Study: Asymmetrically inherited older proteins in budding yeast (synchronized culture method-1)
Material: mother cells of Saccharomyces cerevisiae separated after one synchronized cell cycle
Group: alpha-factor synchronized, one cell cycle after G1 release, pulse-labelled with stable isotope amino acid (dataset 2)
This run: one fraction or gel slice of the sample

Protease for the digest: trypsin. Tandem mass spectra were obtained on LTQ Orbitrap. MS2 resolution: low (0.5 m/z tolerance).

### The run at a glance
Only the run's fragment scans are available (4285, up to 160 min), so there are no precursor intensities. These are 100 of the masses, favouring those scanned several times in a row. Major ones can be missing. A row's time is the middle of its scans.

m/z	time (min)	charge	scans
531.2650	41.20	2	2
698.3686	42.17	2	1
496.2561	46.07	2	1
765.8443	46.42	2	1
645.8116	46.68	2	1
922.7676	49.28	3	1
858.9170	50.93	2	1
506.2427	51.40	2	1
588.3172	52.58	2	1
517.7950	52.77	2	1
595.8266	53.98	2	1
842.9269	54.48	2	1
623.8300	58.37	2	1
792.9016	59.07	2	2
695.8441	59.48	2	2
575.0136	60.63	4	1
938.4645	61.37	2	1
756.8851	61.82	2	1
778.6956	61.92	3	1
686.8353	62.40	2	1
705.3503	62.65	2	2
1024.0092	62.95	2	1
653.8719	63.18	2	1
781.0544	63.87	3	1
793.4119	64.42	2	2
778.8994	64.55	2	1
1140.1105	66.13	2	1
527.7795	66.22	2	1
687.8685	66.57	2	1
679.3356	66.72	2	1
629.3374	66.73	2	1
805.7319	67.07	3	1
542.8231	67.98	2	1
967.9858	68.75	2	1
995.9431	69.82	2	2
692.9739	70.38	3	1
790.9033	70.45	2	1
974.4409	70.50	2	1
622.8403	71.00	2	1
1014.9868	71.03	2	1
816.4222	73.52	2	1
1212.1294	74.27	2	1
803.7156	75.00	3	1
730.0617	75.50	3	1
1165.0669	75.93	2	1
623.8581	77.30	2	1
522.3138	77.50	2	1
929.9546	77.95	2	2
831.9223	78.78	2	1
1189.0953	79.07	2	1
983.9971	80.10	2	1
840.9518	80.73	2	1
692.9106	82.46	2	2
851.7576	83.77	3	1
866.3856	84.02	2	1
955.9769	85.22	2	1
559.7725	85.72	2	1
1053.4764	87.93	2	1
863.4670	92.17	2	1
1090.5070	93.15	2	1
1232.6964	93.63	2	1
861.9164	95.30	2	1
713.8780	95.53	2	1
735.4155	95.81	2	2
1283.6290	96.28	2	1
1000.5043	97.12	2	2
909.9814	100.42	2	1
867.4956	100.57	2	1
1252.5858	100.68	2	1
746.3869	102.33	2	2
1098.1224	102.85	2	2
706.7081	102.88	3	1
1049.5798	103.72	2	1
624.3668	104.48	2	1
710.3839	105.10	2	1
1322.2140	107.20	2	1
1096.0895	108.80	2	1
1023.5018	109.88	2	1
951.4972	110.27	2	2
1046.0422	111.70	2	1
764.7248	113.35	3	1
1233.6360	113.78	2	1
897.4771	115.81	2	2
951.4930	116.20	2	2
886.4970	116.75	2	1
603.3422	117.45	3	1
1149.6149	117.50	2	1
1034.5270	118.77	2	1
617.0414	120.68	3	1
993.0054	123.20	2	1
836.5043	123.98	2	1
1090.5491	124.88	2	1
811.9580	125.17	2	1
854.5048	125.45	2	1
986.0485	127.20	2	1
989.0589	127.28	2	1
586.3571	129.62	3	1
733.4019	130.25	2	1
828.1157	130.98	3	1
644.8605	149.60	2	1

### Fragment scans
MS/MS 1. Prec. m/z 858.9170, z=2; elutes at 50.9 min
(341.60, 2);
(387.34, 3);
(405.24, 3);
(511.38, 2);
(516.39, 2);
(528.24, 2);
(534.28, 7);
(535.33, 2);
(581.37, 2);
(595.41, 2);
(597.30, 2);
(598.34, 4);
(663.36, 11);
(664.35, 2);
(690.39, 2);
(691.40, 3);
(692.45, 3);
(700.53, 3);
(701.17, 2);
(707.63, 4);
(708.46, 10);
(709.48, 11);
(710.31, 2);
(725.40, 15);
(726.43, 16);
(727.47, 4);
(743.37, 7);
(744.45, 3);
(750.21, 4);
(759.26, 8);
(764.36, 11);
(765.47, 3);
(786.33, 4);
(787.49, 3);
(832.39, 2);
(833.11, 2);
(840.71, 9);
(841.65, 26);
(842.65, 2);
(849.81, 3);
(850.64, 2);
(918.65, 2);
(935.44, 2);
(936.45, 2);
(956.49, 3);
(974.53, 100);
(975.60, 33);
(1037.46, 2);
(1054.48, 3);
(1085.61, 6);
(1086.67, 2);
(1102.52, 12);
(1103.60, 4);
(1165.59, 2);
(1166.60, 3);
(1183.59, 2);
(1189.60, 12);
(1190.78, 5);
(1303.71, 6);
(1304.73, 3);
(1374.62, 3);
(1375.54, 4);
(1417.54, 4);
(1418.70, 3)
Marked peaks: 405.24 -> y3 | 534.28 -> y4 | 535.33 -> y4 iso1 | 597.30 -> b6-H2O | 598.34 -> b6-NH3 | 663.36 -> y5 | 664.35 -> y5 iso1 | 709.48 -> y12^2 | 725.40 -> b7-H2O | 726.43 -> b7-NH3 | 727.47 -> b7-NH3 iso1 | 743.37 -> b7 | 744.45 -> b7 iso1 | 759.26 -> y13^2 | 764.36 -> y6 | 765.47 -> y6 iso1 | 956.49 -> y8-H2O | 974.53 -> y8 | 975.60 -> y8 iso1 | 1054.48 -> b10 | 1085.61 -> y9-NH3 | 1086.67 -> y9-NH3 iso1 | 1102.52 -> y9 | 1103.60 -> y9 iso1 | 1165.59 -> b11-H2O | 1166.60 -> b11-NH3 | 1183.59 -> b11 | 1189.60 -> y10 | 1190.78 -> y10 iso1 | 1303.71 -> y11 | 1304.73 -> y11 iso1 | 1417.54 -> y12 | 1418.70 -> y12 iso1
Sequence: LSVNNSQPLTEEEEK - almost certain, 99%
Source protein: ISWI chromatin-remodeling complex ATPase ISW1 (ISW1, P38144)

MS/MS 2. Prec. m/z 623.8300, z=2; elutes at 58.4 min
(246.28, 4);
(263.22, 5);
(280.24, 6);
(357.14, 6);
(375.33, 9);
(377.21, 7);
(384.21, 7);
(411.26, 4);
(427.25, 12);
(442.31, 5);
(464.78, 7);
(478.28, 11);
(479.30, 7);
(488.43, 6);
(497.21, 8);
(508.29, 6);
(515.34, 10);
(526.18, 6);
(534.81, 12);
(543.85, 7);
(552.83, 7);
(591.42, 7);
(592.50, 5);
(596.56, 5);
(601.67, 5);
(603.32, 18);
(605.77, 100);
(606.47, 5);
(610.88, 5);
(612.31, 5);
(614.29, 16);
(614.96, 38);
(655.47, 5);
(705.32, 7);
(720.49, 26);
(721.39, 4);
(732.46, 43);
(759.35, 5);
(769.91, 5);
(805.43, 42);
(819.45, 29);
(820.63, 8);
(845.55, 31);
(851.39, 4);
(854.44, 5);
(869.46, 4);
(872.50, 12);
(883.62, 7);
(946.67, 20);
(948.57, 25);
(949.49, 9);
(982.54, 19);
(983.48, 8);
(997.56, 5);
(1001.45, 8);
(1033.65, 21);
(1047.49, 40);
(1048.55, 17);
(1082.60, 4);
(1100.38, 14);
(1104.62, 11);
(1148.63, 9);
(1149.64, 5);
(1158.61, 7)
Marked peaks: 246.28 -> y2 | 375.33 -> y3 | 384.21 -> b5-H2O | 488.43 -> y4 | 515.34 -> b6 | 552.83 -> y10^2 | 603.32 -> y5 | 614.96 -> precursor-H2O^2 | 732.46 -> y6 | 759.35 -> b8 | 845.55 -> y7 | 854.44 -> b9-H2O | 872.50 -> b9 | 946.67 -> y8 | 1001.45 -> b10 | 1033.65 -> y9 | 1082.60 -> b11-H2O | 1104.62 -> y10 | 1158.61 -> y11-NH3
Sequence: AAASTLEDIEVK - almost certain, 99%
Source protein: Eukaryotic translation initiation factor 5 (TIF5, P38431)

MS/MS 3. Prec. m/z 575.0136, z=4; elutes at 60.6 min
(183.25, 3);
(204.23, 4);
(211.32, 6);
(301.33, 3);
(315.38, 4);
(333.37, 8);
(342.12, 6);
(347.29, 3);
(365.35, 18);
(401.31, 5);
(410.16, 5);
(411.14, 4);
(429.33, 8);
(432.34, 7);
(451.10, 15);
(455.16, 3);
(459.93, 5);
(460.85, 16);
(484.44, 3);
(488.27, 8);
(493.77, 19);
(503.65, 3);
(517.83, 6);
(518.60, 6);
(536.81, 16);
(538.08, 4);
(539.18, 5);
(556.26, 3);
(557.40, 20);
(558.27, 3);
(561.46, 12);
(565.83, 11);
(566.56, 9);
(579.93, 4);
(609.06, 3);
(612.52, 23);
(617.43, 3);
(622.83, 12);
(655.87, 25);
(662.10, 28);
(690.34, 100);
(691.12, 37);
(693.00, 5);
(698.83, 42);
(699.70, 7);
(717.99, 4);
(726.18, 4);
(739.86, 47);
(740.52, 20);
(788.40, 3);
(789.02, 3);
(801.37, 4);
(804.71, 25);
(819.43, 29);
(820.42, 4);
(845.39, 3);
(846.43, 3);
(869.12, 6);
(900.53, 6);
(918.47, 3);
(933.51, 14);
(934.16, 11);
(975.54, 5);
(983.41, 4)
Marked peaks: 204.23 -> y2 | 333.37 -> y3 | 432.34 -> y4 | 460.85 -> b12^3 | 493.77 -> b13^3 | 536.81 -> b14^3 | 561.46 -> y5 | 612.52 -> b10^2 | 622.83 -> b16^3 | 655.87 -> b17^3 | 662.10 -> b11^2 | 690.34 -> y6 | 698.83 -> b18^3 | 739.86 -> b13^2 | 801.37 -> y7-H2O | 804.71 -> b14^2 | 819.43 -> y7 | 820.42 -> y7 iso1 | 869.12 -> b15^2 | 900.53 -> y8-H2O | 918.47 -> y8 | 933.51 -> b16^2 | 975.54 -> y9
Sequence: HNEIDHSEFNVGVEEEVEGK - almost certain, 99%
Source protein: rRNA-processing protein EBP2 (EBP2, P36049)

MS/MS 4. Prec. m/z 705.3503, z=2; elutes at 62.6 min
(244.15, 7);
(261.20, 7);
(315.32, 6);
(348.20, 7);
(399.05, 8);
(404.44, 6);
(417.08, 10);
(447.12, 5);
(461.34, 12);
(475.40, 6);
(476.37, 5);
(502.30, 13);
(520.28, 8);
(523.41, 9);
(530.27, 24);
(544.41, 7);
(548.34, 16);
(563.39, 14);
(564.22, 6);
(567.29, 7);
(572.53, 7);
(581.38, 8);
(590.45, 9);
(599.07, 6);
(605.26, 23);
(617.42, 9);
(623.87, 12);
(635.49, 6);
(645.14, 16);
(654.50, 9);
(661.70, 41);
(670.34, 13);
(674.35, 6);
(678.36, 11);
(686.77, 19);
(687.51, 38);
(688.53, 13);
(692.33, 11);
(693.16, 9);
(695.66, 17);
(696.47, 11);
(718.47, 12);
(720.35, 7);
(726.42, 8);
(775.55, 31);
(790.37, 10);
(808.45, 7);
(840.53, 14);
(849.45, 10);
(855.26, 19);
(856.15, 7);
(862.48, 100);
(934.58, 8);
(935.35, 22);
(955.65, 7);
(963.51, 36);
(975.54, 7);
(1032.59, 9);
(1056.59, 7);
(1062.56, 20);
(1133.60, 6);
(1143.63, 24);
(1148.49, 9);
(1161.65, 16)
Marked peaks: 244.15 -> y2 | 315.32 -> y3 | 417.08 -> b4-H2O | 520.28 -> a5 | 530.27 -> b5-H2O | 548.34 -> b5 | 567.29 -> y11^2 | 617.42 -> b6-H2O | 635.49 -> b6 | 775.55 -> y7 | 862.48 -> y8 | 975.54 -> y9 | 1032.59 -> y10 | 1133.60 -> y11 | 1148.49 -> b11-H2O
Sequence: EFTGISAPYEAPK - almost certain, 99%
Source protein: Adenylyl-sulfate kinase (MET14, Q02196)

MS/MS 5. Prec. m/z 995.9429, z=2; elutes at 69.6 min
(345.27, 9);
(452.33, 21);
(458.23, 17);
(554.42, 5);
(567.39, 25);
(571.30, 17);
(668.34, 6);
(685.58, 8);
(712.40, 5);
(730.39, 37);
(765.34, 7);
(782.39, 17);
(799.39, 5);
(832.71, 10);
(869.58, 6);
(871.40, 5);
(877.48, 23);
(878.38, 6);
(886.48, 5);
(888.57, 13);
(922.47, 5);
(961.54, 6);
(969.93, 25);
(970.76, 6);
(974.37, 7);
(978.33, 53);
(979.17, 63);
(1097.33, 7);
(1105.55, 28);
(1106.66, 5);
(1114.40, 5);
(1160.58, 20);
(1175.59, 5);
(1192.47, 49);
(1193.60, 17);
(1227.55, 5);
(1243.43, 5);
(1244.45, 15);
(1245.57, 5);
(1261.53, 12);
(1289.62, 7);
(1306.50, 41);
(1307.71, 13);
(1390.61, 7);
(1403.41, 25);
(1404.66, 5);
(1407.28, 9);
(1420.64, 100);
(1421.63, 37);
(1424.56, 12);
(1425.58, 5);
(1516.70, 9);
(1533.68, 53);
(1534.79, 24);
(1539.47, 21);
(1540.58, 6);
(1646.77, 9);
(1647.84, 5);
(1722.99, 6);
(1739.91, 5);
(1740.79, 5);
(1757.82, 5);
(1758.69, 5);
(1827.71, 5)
Marked peaks: 345.27 -> b3 | 452.33 -> y4 | 458.23 -> b4 | 554.42 -> b5-NH3 | 567.39 -> y5 | 571.30 -> b5 | 668.34 -> b6-NH3 | 685.58 -> b6 | 712.40 -> y6-H2O | 730.39 -> y6 | 782.39 -> b7-NH3 | 799.39 -> b7 | 869.58 -> b8-NH3 | 877.48 -> y7 | 878.38 -> y7 iso1 | 886.48 -> b8 | 888.57 -> y15^2 | 974.37 -> y8-NH3 | 1105.55 -> y9 | 1106.66 -> y9 iso1 | 1114.40 -> b10 | 1175.59 -> y10-NH3 | 1192.47 -> y10 | 1193.60 -> y10 iso1 | 1243.43 -> b11-H2O | 1244.45 -> b11-NH3 | 1245.57 -> b11-NH3 iso1 | 1261.53 -> b11 | 1289.62 -> y11-NH3 | 1306.50 -> y11 | 1420.64 -> y12 | 1421.63 -> y12 iso1 | 1424.56 -> b12 | 1425.58 -> b12 iso1 | 1516.70 -> y13-NH3 | 1533.68 -> y13 | 1534.79 -> y13 iso1 | 1539.47 -> b13 | 1540.58 -> b13 iso1 | 1646.77 -> y14 | 1647.84 -> y14 iso1 | 1739.91 -> b15-H2O | 1827.71 -> b16-NH3
Sequence: TNEIINNSNNFYDSMSK - almost certain, 99%
Source protein: Saccharolysin (PRD1, P25375)

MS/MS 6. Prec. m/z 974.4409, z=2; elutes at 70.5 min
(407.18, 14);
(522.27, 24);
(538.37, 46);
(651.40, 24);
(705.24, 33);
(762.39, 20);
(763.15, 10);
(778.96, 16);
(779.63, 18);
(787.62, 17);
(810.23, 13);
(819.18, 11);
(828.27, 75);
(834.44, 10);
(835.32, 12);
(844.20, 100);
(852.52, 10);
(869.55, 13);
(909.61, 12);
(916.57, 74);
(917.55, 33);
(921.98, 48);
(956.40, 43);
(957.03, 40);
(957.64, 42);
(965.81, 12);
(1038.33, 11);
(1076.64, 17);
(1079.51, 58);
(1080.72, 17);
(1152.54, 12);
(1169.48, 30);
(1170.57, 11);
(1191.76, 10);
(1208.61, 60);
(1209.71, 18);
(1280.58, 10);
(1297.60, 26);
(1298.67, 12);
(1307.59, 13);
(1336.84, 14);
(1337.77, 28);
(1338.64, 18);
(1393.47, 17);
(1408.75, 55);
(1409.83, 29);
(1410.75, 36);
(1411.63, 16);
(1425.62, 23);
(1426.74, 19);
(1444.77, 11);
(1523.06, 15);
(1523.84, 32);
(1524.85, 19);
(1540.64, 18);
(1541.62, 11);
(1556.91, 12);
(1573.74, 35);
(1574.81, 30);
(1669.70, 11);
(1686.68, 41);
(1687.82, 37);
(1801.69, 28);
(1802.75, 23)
Marked peaks: 407.18 -> b3-H2O | 522.27 -> b4-H2O | 538.37 -> y4 | 651.40 -> y5 | 705.24 -> y11^2 | 762.39 -> y12^2 or y6-NH3 | 779.63 -> y6 | 787.62 -> b12^2 | 844.20 -> y13^2 or b13^2 | 852.52 -> b7-NH3 | 869.55 -> b7 | 916.57 -> y7 | 917.55 -> y7 iso1 | 965.81 -> precursor-H2O^2 | 1079.51 -> y8 | 1152.54 -> b9-NH3 | 1169.48 -> b9 | 1170.57 -> b9 iso1 | 1208.61 -> y9 | 1209.71 -> y9 iso1 | 1280.58 -> b10-NH3 | 1297.60 -> b10 | 1298.67 -> b10 iso1 | 1337.77 -> y10 | 1338.64 -> y10 iso1 | 1408.75 -> y11 | 1409.83 -> y11 iso1 | 1410.75 -> b11 | 1411.63 -> b11 iso1 | 1523.84 -> y12 | 1524.85 -> y12 iso1 | 1573.74 -> b12 | 1574.81 -> b12 iso1 | 1669.70 -> b13-NH3 or y13-NH3 | 1686.68 -> y13 or b13 | 1801.69 -> b14 | 1802.75 -> b14 iso1
Sequence: NFYDAEEYHQLYLDK - almost certain, 99%
Source protein: Peptide methionine sulfoxide reductase (MXR1, P40029)

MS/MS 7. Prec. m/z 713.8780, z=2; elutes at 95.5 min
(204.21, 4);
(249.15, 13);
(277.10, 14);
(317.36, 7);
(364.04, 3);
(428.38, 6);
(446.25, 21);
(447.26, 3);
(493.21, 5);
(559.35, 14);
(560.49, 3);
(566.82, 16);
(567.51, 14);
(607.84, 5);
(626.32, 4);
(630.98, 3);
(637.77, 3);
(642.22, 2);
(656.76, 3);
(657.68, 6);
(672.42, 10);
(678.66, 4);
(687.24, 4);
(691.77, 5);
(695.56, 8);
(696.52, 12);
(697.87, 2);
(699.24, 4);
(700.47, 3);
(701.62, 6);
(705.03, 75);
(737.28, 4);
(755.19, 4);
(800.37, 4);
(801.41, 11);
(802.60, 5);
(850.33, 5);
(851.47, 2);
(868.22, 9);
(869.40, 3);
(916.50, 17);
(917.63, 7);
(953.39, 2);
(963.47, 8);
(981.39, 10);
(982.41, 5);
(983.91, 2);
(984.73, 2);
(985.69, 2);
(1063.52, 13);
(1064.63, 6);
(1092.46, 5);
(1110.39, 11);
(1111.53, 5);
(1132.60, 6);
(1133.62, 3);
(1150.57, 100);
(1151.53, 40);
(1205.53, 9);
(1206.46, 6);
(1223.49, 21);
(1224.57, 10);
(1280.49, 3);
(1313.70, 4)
Marked peaks: 204.21 -> y2 | 249.15 -> a2 | 277.10 -> b2 | 364.04 -> b3 | 446.25 -> y4 | 447.26 -> y4 iso1 | 493.21 -> b4-H2O | 559.35 -> y5 | 560.49 -> y5 iso1 | 566.82 -> y10-H2O^2 | 626.32 -> b5 | 672.42 -> y6 | 705.03 -> precursor-H2O^2 | 737.28 -> b6-H2O | 755.19 -> b6 | 801.41 -> y7 | 802.60 -> y7 iso1 | 850.33 -> b7-H2O | 851.47 -> b7-H2O iso1 | 868.22 -> b7 | 869.40 -> b7 iso1 | 916.50 -> y8 | 917.63 -> y8 iso1 | 963.47 -> b8-H2O | 981.39 -> b8 | 982.41 -> b8 iso1 | 1063.52 -> y9 | 1064.63 -> y9 iso1 | 1092.46 -> b9-H2O | 1110.39 -> b9 | 1111.53 -> b9 iso1 | 1132.60 -> y10-H2O | 1150.57 -> y10 | 1151.53 -> y10 iso1 | 1205.53 -> b10-H2O | 1206.46 -> b10-H2O iso1 | 1223.49 -> b10 | 1224.57 -> b10 iso1 | 1280.49 -> b11 | 1313.70 -> y11
Sequence: IYSFDEIIEIGK - almost certain, 99%
Source protein: Long-chain-fatty-acid--CoA ligase 4 (FAA4, P47912)

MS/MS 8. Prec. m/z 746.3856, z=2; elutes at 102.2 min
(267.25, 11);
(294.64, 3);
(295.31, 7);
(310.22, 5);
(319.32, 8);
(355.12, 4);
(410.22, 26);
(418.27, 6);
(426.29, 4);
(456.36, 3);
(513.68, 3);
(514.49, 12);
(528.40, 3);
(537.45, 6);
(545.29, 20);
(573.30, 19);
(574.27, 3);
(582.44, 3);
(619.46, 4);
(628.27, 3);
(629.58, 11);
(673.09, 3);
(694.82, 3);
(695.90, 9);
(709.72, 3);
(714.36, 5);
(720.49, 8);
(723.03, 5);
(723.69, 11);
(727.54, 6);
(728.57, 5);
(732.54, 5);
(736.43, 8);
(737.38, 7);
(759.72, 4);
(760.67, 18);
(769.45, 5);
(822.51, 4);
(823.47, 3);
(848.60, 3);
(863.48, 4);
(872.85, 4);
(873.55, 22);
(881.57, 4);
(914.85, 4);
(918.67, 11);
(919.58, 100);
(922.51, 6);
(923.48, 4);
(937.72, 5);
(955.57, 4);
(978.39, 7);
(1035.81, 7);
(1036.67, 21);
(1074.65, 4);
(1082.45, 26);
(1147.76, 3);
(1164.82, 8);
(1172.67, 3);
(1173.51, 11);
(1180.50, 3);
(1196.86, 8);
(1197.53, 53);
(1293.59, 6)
Marked peaks: 267.25 -> a2 | 295.31 -> b2 | 410.22 -> b3 | 537.45 -> y5 | 545.29 -> a4 | 573.30 -> b4 | 574.27 -> b4 iso1 | 673.09 -> y11^2 | 723.69 -> y6 | 769.45 -> b6 | 822.51 -> y7 | 919.58 -> y8 | 955.57 -> b7 | 1082.45 -> y9 | 1197.53 -> y10
Sequence: FFDYPVWLVGDK(+6) - almost certain, 99%
Source protein: Transcriptional regulator URE2 (URE2, P23202)

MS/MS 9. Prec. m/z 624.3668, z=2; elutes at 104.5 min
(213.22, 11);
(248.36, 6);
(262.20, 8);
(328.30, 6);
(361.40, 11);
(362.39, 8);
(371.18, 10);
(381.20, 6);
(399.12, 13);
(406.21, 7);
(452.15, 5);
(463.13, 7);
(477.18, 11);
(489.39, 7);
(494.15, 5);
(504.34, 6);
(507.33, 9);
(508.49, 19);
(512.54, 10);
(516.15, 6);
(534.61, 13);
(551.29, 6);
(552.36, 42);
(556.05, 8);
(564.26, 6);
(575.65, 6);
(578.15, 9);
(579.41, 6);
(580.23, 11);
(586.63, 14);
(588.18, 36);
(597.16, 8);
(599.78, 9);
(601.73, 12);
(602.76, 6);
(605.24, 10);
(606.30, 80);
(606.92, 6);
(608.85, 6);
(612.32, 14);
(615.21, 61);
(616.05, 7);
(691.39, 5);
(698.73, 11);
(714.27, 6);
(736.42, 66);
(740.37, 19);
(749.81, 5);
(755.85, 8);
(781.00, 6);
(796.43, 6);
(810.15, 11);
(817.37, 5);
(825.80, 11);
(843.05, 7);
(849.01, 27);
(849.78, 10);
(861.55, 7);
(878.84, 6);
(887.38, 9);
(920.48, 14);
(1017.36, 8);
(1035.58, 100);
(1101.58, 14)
Marked peaks: 213.22 -> b2 | 328.30 -> b3 | 361.40 -> y3 | 371.18 -> a4 | 381.20 -> b4-H2O | 399.12 -> b4 | 494.15 -> b5-H2O | 508.49 -> y4 | 512.54 -> b5 | 615.21 -> precursor-H2O^2 | 736.42 -> y6 | 740.37 -> b7 | 887.38 -> b8 | 920.48 -> y8 | 1035.58 -> y9 | 1101.58 -> b10
Sequence: VLDAIDLFLTK - almost certain, 99%
Source protein: Vacuolar protein sorting-associated protein 54 (VPS54, Q12071)

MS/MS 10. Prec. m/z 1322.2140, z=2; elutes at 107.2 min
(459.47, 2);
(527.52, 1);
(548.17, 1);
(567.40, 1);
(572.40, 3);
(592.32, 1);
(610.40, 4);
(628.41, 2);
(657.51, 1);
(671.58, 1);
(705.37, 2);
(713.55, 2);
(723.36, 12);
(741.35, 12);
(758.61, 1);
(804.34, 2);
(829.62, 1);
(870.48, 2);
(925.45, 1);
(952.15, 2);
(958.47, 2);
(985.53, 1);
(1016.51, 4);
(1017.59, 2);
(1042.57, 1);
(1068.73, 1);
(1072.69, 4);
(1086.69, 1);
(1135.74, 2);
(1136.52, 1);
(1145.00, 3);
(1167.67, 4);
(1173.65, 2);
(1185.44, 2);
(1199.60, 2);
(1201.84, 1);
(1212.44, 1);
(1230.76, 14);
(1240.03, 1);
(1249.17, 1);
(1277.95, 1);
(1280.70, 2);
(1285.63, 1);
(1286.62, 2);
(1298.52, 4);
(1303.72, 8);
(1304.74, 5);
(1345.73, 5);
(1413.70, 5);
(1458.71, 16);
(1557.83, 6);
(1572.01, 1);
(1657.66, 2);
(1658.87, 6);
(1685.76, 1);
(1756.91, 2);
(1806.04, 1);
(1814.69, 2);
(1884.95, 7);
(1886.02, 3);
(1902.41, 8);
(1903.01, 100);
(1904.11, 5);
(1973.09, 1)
Marked peaks: 572.40 -> y5 | 723.36 -> b8-H2O | 741.35 -> b8 | 958.47 -> y9 | 1072.69 -> y10 | 1145.00 -> y22^2 | 1167.67 -> b12-H2O | 1185.44 -> b12 | 1230.76 -> y12 | 1298.52 -> b13 | 1345.73 -> y13 | 1413.70 -> b14 | 1458.71 -> y14 | 1557.83 -> y15 | 1658.87 -> y16 | 1884.95 -> y18-H2O | 1903.01 -> y18 | 1904.11 -> y18 iso1
Sequence: AGIITEGVPFTVIDGTNEASVINVVK - almost certain, 99%
Source protein: Dihydrofolate synthetase (FOL3, Q12676)

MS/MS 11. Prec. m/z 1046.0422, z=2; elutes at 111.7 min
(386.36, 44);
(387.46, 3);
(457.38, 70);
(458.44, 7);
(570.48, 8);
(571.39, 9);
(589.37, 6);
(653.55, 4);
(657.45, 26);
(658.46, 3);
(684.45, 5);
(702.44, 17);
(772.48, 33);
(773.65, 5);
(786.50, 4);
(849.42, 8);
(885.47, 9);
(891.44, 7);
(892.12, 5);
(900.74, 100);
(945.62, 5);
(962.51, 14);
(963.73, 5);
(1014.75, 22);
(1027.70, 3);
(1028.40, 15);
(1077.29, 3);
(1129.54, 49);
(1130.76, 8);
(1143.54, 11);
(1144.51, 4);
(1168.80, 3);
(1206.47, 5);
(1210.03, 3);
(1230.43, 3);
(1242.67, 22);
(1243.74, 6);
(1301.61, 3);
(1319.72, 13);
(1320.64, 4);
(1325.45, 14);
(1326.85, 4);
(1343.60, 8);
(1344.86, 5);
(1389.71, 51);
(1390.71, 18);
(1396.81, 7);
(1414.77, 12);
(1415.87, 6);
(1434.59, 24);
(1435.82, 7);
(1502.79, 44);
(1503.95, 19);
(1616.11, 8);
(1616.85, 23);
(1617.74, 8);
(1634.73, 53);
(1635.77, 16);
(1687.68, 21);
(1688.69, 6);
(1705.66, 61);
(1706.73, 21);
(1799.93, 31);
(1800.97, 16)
Marked peaks: 386.36 -> y3 | 387.46 -> y3 iso1 | 457.38 -> y4 | 458.44 -> y4 iso1 | 570.48 -> y5 | 571.39 -> b5-H2O | 589.37 -> b5 | 657.45 -> y6 | 658.46 -> y6 iso1 | 684.45 -> b6-H2O | 702.44 -> b6 | 772.48 -> y7 | 773.65 -> y7 iso1 | 849.42 -> b7 | 885.47 -> y8 | 891.44 -> y16-H2O^2 | 900.74 -> y16^2 | 945.62 -> b8-NH3 | 962.51 -> b8 | 1014.75 -> y9 | 1129.54 -> y10 | 1206.47 -> b10 | 1242.67 -> y11 | 1243.74 -> y11 iso1 | 1301.61 -> b11-H2O | 1319.72 -> b11 | 1320.64 -> b11 iso1 | 1389.71 -> y12 | 1390.71 -> y12 iso1 | 1434.59 -> b12 | 1502.79 -> y13 | 1503.95 -> y13 iso1 | 1616.11 -> y14 | 1616.85 -> b14-H2O | 1634.73 -> b14 | 1635.77 -> b14 iso1 | 1687.68 -> b15-H2O | 1688.69 -> b15-H2O iso1 | 1705.66 -> b15 | 1706.73 -> b15 iso1 | 1799.93 -> y16 | 1800.97 -> y16 iso1
Sequence: YQPSIIFIDEIDSIAPNR - almost certain, 99%
Source protein: ATPase family gene 2 protein (AFG2, P32794)

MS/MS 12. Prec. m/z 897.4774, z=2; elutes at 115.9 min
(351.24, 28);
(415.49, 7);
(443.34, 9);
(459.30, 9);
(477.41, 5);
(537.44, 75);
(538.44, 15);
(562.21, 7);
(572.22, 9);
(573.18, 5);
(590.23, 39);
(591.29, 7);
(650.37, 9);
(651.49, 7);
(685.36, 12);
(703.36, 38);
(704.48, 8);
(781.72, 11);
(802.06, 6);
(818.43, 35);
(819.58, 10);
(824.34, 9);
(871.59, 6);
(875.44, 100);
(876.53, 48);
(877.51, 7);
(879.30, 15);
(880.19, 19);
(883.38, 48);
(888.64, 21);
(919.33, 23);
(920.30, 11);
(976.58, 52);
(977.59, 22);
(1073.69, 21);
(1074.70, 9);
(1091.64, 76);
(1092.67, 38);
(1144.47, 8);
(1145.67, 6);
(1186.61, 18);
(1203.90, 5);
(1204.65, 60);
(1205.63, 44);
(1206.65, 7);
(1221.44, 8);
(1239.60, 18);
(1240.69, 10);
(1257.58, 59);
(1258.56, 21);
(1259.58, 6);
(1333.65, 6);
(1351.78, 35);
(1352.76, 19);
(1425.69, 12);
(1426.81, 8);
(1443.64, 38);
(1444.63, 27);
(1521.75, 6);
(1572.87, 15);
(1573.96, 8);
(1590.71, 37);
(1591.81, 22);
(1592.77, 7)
Marked peaks: 351.24 -> y3 | 415.49 -> a4 | 443.34 -> b4 | 537.44 -> y4 | 538.44 -> y4 iso1 | 562.21 -> a5 | 572.22 -> b5-H2O | 590.23 -> b5 | 591.29 -> b5 iso1 | 650.37 -> y5 | 685.36 -> b6-H2O | 703.36 -> b6 | 704.48 -> b6 iso1 | 818.43 -> b7 | 819.58 -> b7 iso1 | 875.44 -> y7 | 876.53 -> y7 iso1 | 888.64 -> precursor-H2O^2 | 919.33 -> b8 | 920.30 -> b8 iso1 | 976.58 -> y8 | 977.59 -> y8 iso1 | 1091.64 -> y9 | 1092.67 -> y9 iso1 | 1144.47 -> b10 | 1145.67 -> b10 iso1 | 1186.61 -> y10-H2O | 1204.65 -> y10 | 1205.63 -> y10 iso1 | 1239.60 -> b11-H2O | 1257.58 -> b11 | 1258.56 -> b11 iso1 | 1333.65 -> y11-H2O | 1351.78 -> y11 | 1352.76 -> y11 iso1 | 1425.69 -> b12-H2O | 1443.64 -> b12 | 1444.63 -> b12 iso1 | 1572.87 -> b13-H2O | 1573.96 -> b13-H2O iso1 | 1590.71 -> b13 | 1591.81 -> b13 iso1
Sequence: ITDLFLDTPQIWFGK - almost certain, 99%
Source protein: Protein BCH1 (BCH1, Q05029)

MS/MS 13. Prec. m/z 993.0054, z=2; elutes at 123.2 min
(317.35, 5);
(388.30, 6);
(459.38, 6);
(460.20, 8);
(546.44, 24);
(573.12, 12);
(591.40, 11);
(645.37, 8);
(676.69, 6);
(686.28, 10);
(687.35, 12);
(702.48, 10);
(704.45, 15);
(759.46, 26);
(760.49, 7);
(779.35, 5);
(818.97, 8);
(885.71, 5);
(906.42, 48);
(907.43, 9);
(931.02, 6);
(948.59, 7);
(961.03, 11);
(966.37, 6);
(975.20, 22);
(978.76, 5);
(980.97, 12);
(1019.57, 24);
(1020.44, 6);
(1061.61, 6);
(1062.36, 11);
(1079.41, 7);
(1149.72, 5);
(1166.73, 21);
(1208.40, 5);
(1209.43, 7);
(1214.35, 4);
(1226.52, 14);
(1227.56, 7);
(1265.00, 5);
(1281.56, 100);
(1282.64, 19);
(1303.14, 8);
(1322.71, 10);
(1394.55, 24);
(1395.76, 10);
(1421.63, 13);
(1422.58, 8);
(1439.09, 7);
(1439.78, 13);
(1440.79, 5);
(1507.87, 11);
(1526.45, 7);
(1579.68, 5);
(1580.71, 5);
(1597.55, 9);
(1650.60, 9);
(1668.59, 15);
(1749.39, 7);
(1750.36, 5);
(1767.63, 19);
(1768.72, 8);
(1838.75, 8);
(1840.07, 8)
Marked peaks: 317.35 -> y3 | 388.30 -> y4 | 459.38 -> y5 | 460.20 -> b4-H2O | 546.44 -> y6 | 573.12 -> b5-H2O | 591.40 -> b5 | 645.37 -> y7 | 686.28 -> b6-H2O | 687.35 -> b6-NH3 | 702.48 -> y8 | 704.45 -> b6 | 759.46 -> y9 | 760.49 -> y9 iso1 | 818.97 -> y16-H2O^2 | 906.42 -> y10 | 907.43 -> y10 iso1 | 948.59 -> b8-H2O | 966.37 -> b8 | 1019.57 -> y11 | 1020.44 -> y11 iso1 | 1061.61 -> b9-H2O | 1079.41 -> b9 | 1149.72 -> y12-NH3 | 1166.73 -> y12 | 1208.40 -> b10-H2O | 1209.43 -> b10-NH3 | 1226.52 -> b10 | 1227.56 -> b10 iso1 | 1281.56 -> y13 | 1282.64 -> y13 iso1 | 1322.71 -> b12-H2O | 1394.55 -> y14 | 1421.63 -> b13-H2O | 1439.78 -> b13 | 1440.79 -> b13 iso1 | 1507.87 -> y15 | 1579.68 -> b15-H2O | 1597.55 -> b15 | 1668.59 -> b16 | 1767.63 -> b17 | 1768.72 -> b17 iso1
Sequence: ESNFLIDFLM(ox)GGVSAAVAK - almost certain, 99%
Source protein: ADP,ATP carrier protein 2 (PET9, P18239)

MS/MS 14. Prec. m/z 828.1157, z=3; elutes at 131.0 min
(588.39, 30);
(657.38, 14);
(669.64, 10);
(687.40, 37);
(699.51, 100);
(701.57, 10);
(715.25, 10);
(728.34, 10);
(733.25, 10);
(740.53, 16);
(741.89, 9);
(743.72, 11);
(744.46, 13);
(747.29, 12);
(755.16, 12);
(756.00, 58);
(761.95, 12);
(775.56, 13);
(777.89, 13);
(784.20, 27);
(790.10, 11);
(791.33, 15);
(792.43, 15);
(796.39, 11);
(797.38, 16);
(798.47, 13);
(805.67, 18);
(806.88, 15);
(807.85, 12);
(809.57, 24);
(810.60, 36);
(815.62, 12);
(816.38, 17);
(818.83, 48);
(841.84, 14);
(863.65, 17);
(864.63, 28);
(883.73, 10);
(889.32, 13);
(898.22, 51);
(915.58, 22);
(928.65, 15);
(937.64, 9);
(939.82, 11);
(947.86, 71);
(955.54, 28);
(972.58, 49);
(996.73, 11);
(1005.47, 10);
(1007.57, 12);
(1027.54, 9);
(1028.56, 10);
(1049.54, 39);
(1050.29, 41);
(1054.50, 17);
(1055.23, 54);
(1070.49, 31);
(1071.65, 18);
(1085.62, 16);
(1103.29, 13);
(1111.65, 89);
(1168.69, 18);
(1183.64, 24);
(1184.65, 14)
Marked peaks: 588.39 -> y5 | 687.40 -> y6 | 699.51 -> b14^2 | 756.00 -> b15^2 | 777.89 -> y15^2 | 915.58 -> y8 | 928.65 -> b9 | 947.86 -> b19^2 | 972.58 -> y9 | 1005.47 -> b20^2 or y20^2 | 1055.23 -> b21^2 | 1085.62 -> y10 | 1111.65 -> b22^2 | 1168.69 -> b23^2
Sequence: ILSC(cam)AGNVINVANAIGDIVDVLNK - highly likely, 90%
Source protein: Heterogeneous nuclear rnp K-like protein 2 (HEK2, P38199)

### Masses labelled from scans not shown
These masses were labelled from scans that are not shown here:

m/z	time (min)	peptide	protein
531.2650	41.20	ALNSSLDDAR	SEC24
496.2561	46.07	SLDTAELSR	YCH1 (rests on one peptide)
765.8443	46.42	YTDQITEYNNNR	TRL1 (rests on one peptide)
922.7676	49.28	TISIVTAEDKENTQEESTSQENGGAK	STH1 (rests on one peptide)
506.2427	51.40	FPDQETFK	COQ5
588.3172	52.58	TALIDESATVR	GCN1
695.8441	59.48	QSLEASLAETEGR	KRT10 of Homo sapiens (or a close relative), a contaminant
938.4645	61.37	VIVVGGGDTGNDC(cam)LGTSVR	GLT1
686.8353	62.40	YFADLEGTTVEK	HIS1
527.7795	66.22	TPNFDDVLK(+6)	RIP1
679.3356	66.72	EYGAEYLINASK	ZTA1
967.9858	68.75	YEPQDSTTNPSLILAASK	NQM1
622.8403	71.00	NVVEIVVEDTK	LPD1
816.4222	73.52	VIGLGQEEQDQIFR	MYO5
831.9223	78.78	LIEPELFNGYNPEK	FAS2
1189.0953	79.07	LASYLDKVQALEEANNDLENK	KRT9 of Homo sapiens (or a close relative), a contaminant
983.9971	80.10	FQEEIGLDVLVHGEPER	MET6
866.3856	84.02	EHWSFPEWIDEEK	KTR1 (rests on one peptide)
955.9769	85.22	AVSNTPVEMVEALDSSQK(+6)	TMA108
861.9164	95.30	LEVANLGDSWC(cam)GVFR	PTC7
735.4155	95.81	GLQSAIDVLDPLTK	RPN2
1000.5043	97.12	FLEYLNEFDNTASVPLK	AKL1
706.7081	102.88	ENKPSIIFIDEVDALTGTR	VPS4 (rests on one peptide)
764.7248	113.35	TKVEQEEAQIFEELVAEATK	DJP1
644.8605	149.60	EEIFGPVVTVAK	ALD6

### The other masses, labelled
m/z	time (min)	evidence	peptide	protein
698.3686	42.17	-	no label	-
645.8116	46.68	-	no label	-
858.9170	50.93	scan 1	LSVNNSQPLTEEEEK	ISW1
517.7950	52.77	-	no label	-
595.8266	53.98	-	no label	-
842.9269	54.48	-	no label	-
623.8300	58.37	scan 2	AAASTLEDIEVK	TIF5
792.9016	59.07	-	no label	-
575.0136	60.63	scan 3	HNEIDHSEFNVGVEEEVEGK	EBP2
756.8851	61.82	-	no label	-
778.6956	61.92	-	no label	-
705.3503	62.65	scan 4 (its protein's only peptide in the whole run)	EFTGISAPYEAPK	MET14 (rests on one peptide)
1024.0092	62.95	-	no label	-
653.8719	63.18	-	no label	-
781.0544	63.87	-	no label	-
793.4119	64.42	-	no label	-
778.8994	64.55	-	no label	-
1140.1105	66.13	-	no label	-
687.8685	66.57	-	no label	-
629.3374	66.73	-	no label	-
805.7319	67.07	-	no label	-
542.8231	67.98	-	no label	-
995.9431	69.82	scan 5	TNEIINNSNNFYDSMSK	PRD1
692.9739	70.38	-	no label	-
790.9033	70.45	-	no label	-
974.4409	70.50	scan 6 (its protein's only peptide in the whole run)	NFYDAEEYHQLYLDK	MXR1 (rests on one peptide)
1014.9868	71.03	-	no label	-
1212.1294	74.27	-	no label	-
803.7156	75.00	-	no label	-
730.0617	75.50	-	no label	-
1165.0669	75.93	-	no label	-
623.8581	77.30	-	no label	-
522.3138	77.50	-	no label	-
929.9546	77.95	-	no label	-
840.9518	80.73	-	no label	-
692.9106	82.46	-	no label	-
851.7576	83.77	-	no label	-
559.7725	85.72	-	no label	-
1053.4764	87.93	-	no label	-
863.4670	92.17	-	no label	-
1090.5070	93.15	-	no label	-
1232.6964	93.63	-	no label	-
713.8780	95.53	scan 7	IYSFDEIIEIGK	FAA4
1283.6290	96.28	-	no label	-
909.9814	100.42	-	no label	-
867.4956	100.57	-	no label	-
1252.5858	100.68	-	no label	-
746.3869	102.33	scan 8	FFDYPVWLVGDK(+6)	URE2
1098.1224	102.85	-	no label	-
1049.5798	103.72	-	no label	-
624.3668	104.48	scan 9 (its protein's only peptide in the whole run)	VLDAIDLFLTK	VPS54 (rests on one peptide)
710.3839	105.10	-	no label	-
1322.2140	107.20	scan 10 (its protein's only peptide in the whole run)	AGIITEGVPFTVIDGTNEASVINVVK	FOL3 (rests on one peptide)
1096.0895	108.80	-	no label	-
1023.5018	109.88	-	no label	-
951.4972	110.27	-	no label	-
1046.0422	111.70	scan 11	YQPSIIFIDEIDSIAPNR	AFG2
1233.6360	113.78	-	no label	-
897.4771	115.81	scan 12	ITDLFLDTPQIWFGK	BCH1
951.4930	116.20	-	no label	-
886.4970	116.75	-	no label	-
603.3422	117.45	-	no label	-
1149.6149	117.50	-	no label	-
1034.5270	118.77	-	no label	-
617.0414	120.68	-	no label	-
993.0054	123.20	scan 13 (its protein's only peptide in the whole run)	ESNFLIDFLM(ox)GGVSAAVAK	PET9 (rests on one peptide)
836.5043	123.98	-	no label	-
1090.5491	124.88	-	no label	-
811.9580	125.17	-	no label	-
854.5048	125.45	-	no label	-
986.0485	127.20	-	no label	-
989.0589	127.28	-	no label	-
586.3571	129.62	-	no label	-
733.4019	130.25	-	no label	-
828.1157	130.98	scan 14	ILSC(cam)AGNVINVANAIGDIVDVLNK	HEK2

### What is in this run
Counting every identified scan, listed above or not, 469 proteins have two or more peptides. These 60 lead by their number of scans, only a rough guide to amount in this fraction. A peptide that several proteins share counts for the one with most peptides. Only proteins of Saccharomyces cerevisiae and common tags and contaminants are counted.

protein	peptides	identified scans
Pyruvate decarboxylase isozyme 1 (PDC1, P06169)	7	69
Enolase 1 (ENO1, P00924)	10	53
Glyceraldehyde-3-phosphate dehydrogenase 3 (TDH3, P00359)	4	43
Enolase 2 (ENO2, P00925)	3	42
Fructose-bisphosphate aldolase (FBA1, P14540)	3	31
Elongation factor 3A (YEF3, P16521)	10	28
Heat shock protein SSA1 (SSA1, P10591)	8	23
Alcohol dehydrogenase 1 (ADH1, P00330)	3	21
Fatty acid synthase subunit alpha (FAS2, P19097)	11	16
Fatty acid synthase subunit beta (FAS1, P07149)	12	15
eIF-2-alpha kinase activator GCN1 (GCN1, P33892)	12	14
Magnesium-activated aldehyde dehydrogenase, cytosolic (ALD6, P54115)	6	14
Heat shock protein 60, mitochondrial (HSP60, P19882)	5	14
Phosphoglycerate kinase (PGK1, P00560)	4	14
Plasma membrane ATPase 1 (PMA1, P05030)	9	13
Small ribosomal subunit protein uS7 (RPS5, P26783)	2	13
ATP-dependent molecular chaperone HSC82 (HSC82, P15108)	8	12
ATP-dependent 6-phosphofructokinase subunit alpha (PFK1, P16861)	8	12
Ribosome-associated molecular chaperone SSB2 (SSB2, P40150)	6	12
5-methyltetrahydropteroyltriglutamate--homocysteine methyltransferase (MET6, P05694)	5	12
V-type proton ATPase catalytic subunit A (VMA1, P17255)	9	11
Acetyl-CoA carboxylase (ACC1, Q00955)	8	11
Heat shock protein homolog SSE1 (SSE1, P32589)	8	11
GMP synthase [glutamine-hydrolyzing] (GUA1, P38625)	5	10
Protein BMH1 (BMH1, P29311)	4	10
Valine--tRNA ligase, mitochondrial (VAS1, P07806)	9	9
Clathrin heavy chain (CHC1, P22137)	8	9
Pyruvate kinase 1 (CDC19, P00549)	8	9
Transaldolase (TAL1, P15019)	7	9
Phosphoribosylformylglycinamidine synthase (ADE6, P38972)	7	9
T-complex protein 1 subunit gamma (CCT3, P39077)	6	9
Serine--tRNA ligase, cytoplasmic (SES1, P07284)	6	9
NADP-specific glutamate dehydrogenase 1 (GDH1, P07262)	5	9
Triosephosphate isomerase (TPI1, P00942)	3	9
Hexokinase-2 (HXK2, P04807)	4	8
Deoxyhypusine hydroxylase (LIA1, P47120)	4	8
ATP-dependent RNA helicase DED1 (DED1, P06634)	3	8
Rab GDP-dissociation inhibitor (GDI1, P39958)	3	8
Glucose-6-phosphate isomerase (PGI1, P12709)	3	8
Coatomer subunit gamma (SEC21, P32074)	7	7
ATP-dependent RNA helicase DBP2 (DBP2, P24783)	6	7
26S proteasome regulatory subunit RPN1 (RPN1, P38764)	6	7
DNA-directed RNA polymerase I subunit RPA190 (RPA190, P10964)	5	7
Actin cytoskeleton-regulatory complex protein PAN1 (PAN1, P32521)	5	7
Isocitrate dehydrogenase [NADP], mitochondrial (IDP1, P21954)	5	7
Lysine--tRNA ligase, cytoplasmic (KRS1, P15180)	5	7
Aspartate--tRNA ligase, cytoplasmic (DPS1, P04802)	5	7
Keratin, type I cytoskeletal 9 (KRT9, P35527, Homo sapiens), a common contaminant	5	7
Ribosome-associated complex subunit SSZ1 (SSZ1, P38788)	4	7
Ketol-acid reductoisomerase, mitochondrial (ILV5, P06168)	4	7
Adenosine kinase (ADO1, P47143)	3	7
Actin (ACT1, P60010)	3	7
Cell division control protein 48 (CDC48, P25694)	3	7
Large ribosomal subunit protein eL18B (RPL18B, P0CX50)	2	7
rRNA biogenesis protein RRP5 (RRP5, Q05022)	6	6
Heat shock protein 104 (HSP104, P31539)	6	6
Bifunctional purine biosynthesis protein ADE16 (ADE16, P54113)	6	6
Protein SSD1 (SSD1, P24276)	6	6
Acetolactate synthase catalytic subunit, mitochondrial (ILV2, P07342)	5	6
Importin subunit beta-4 (KAP123, P40069)	5	6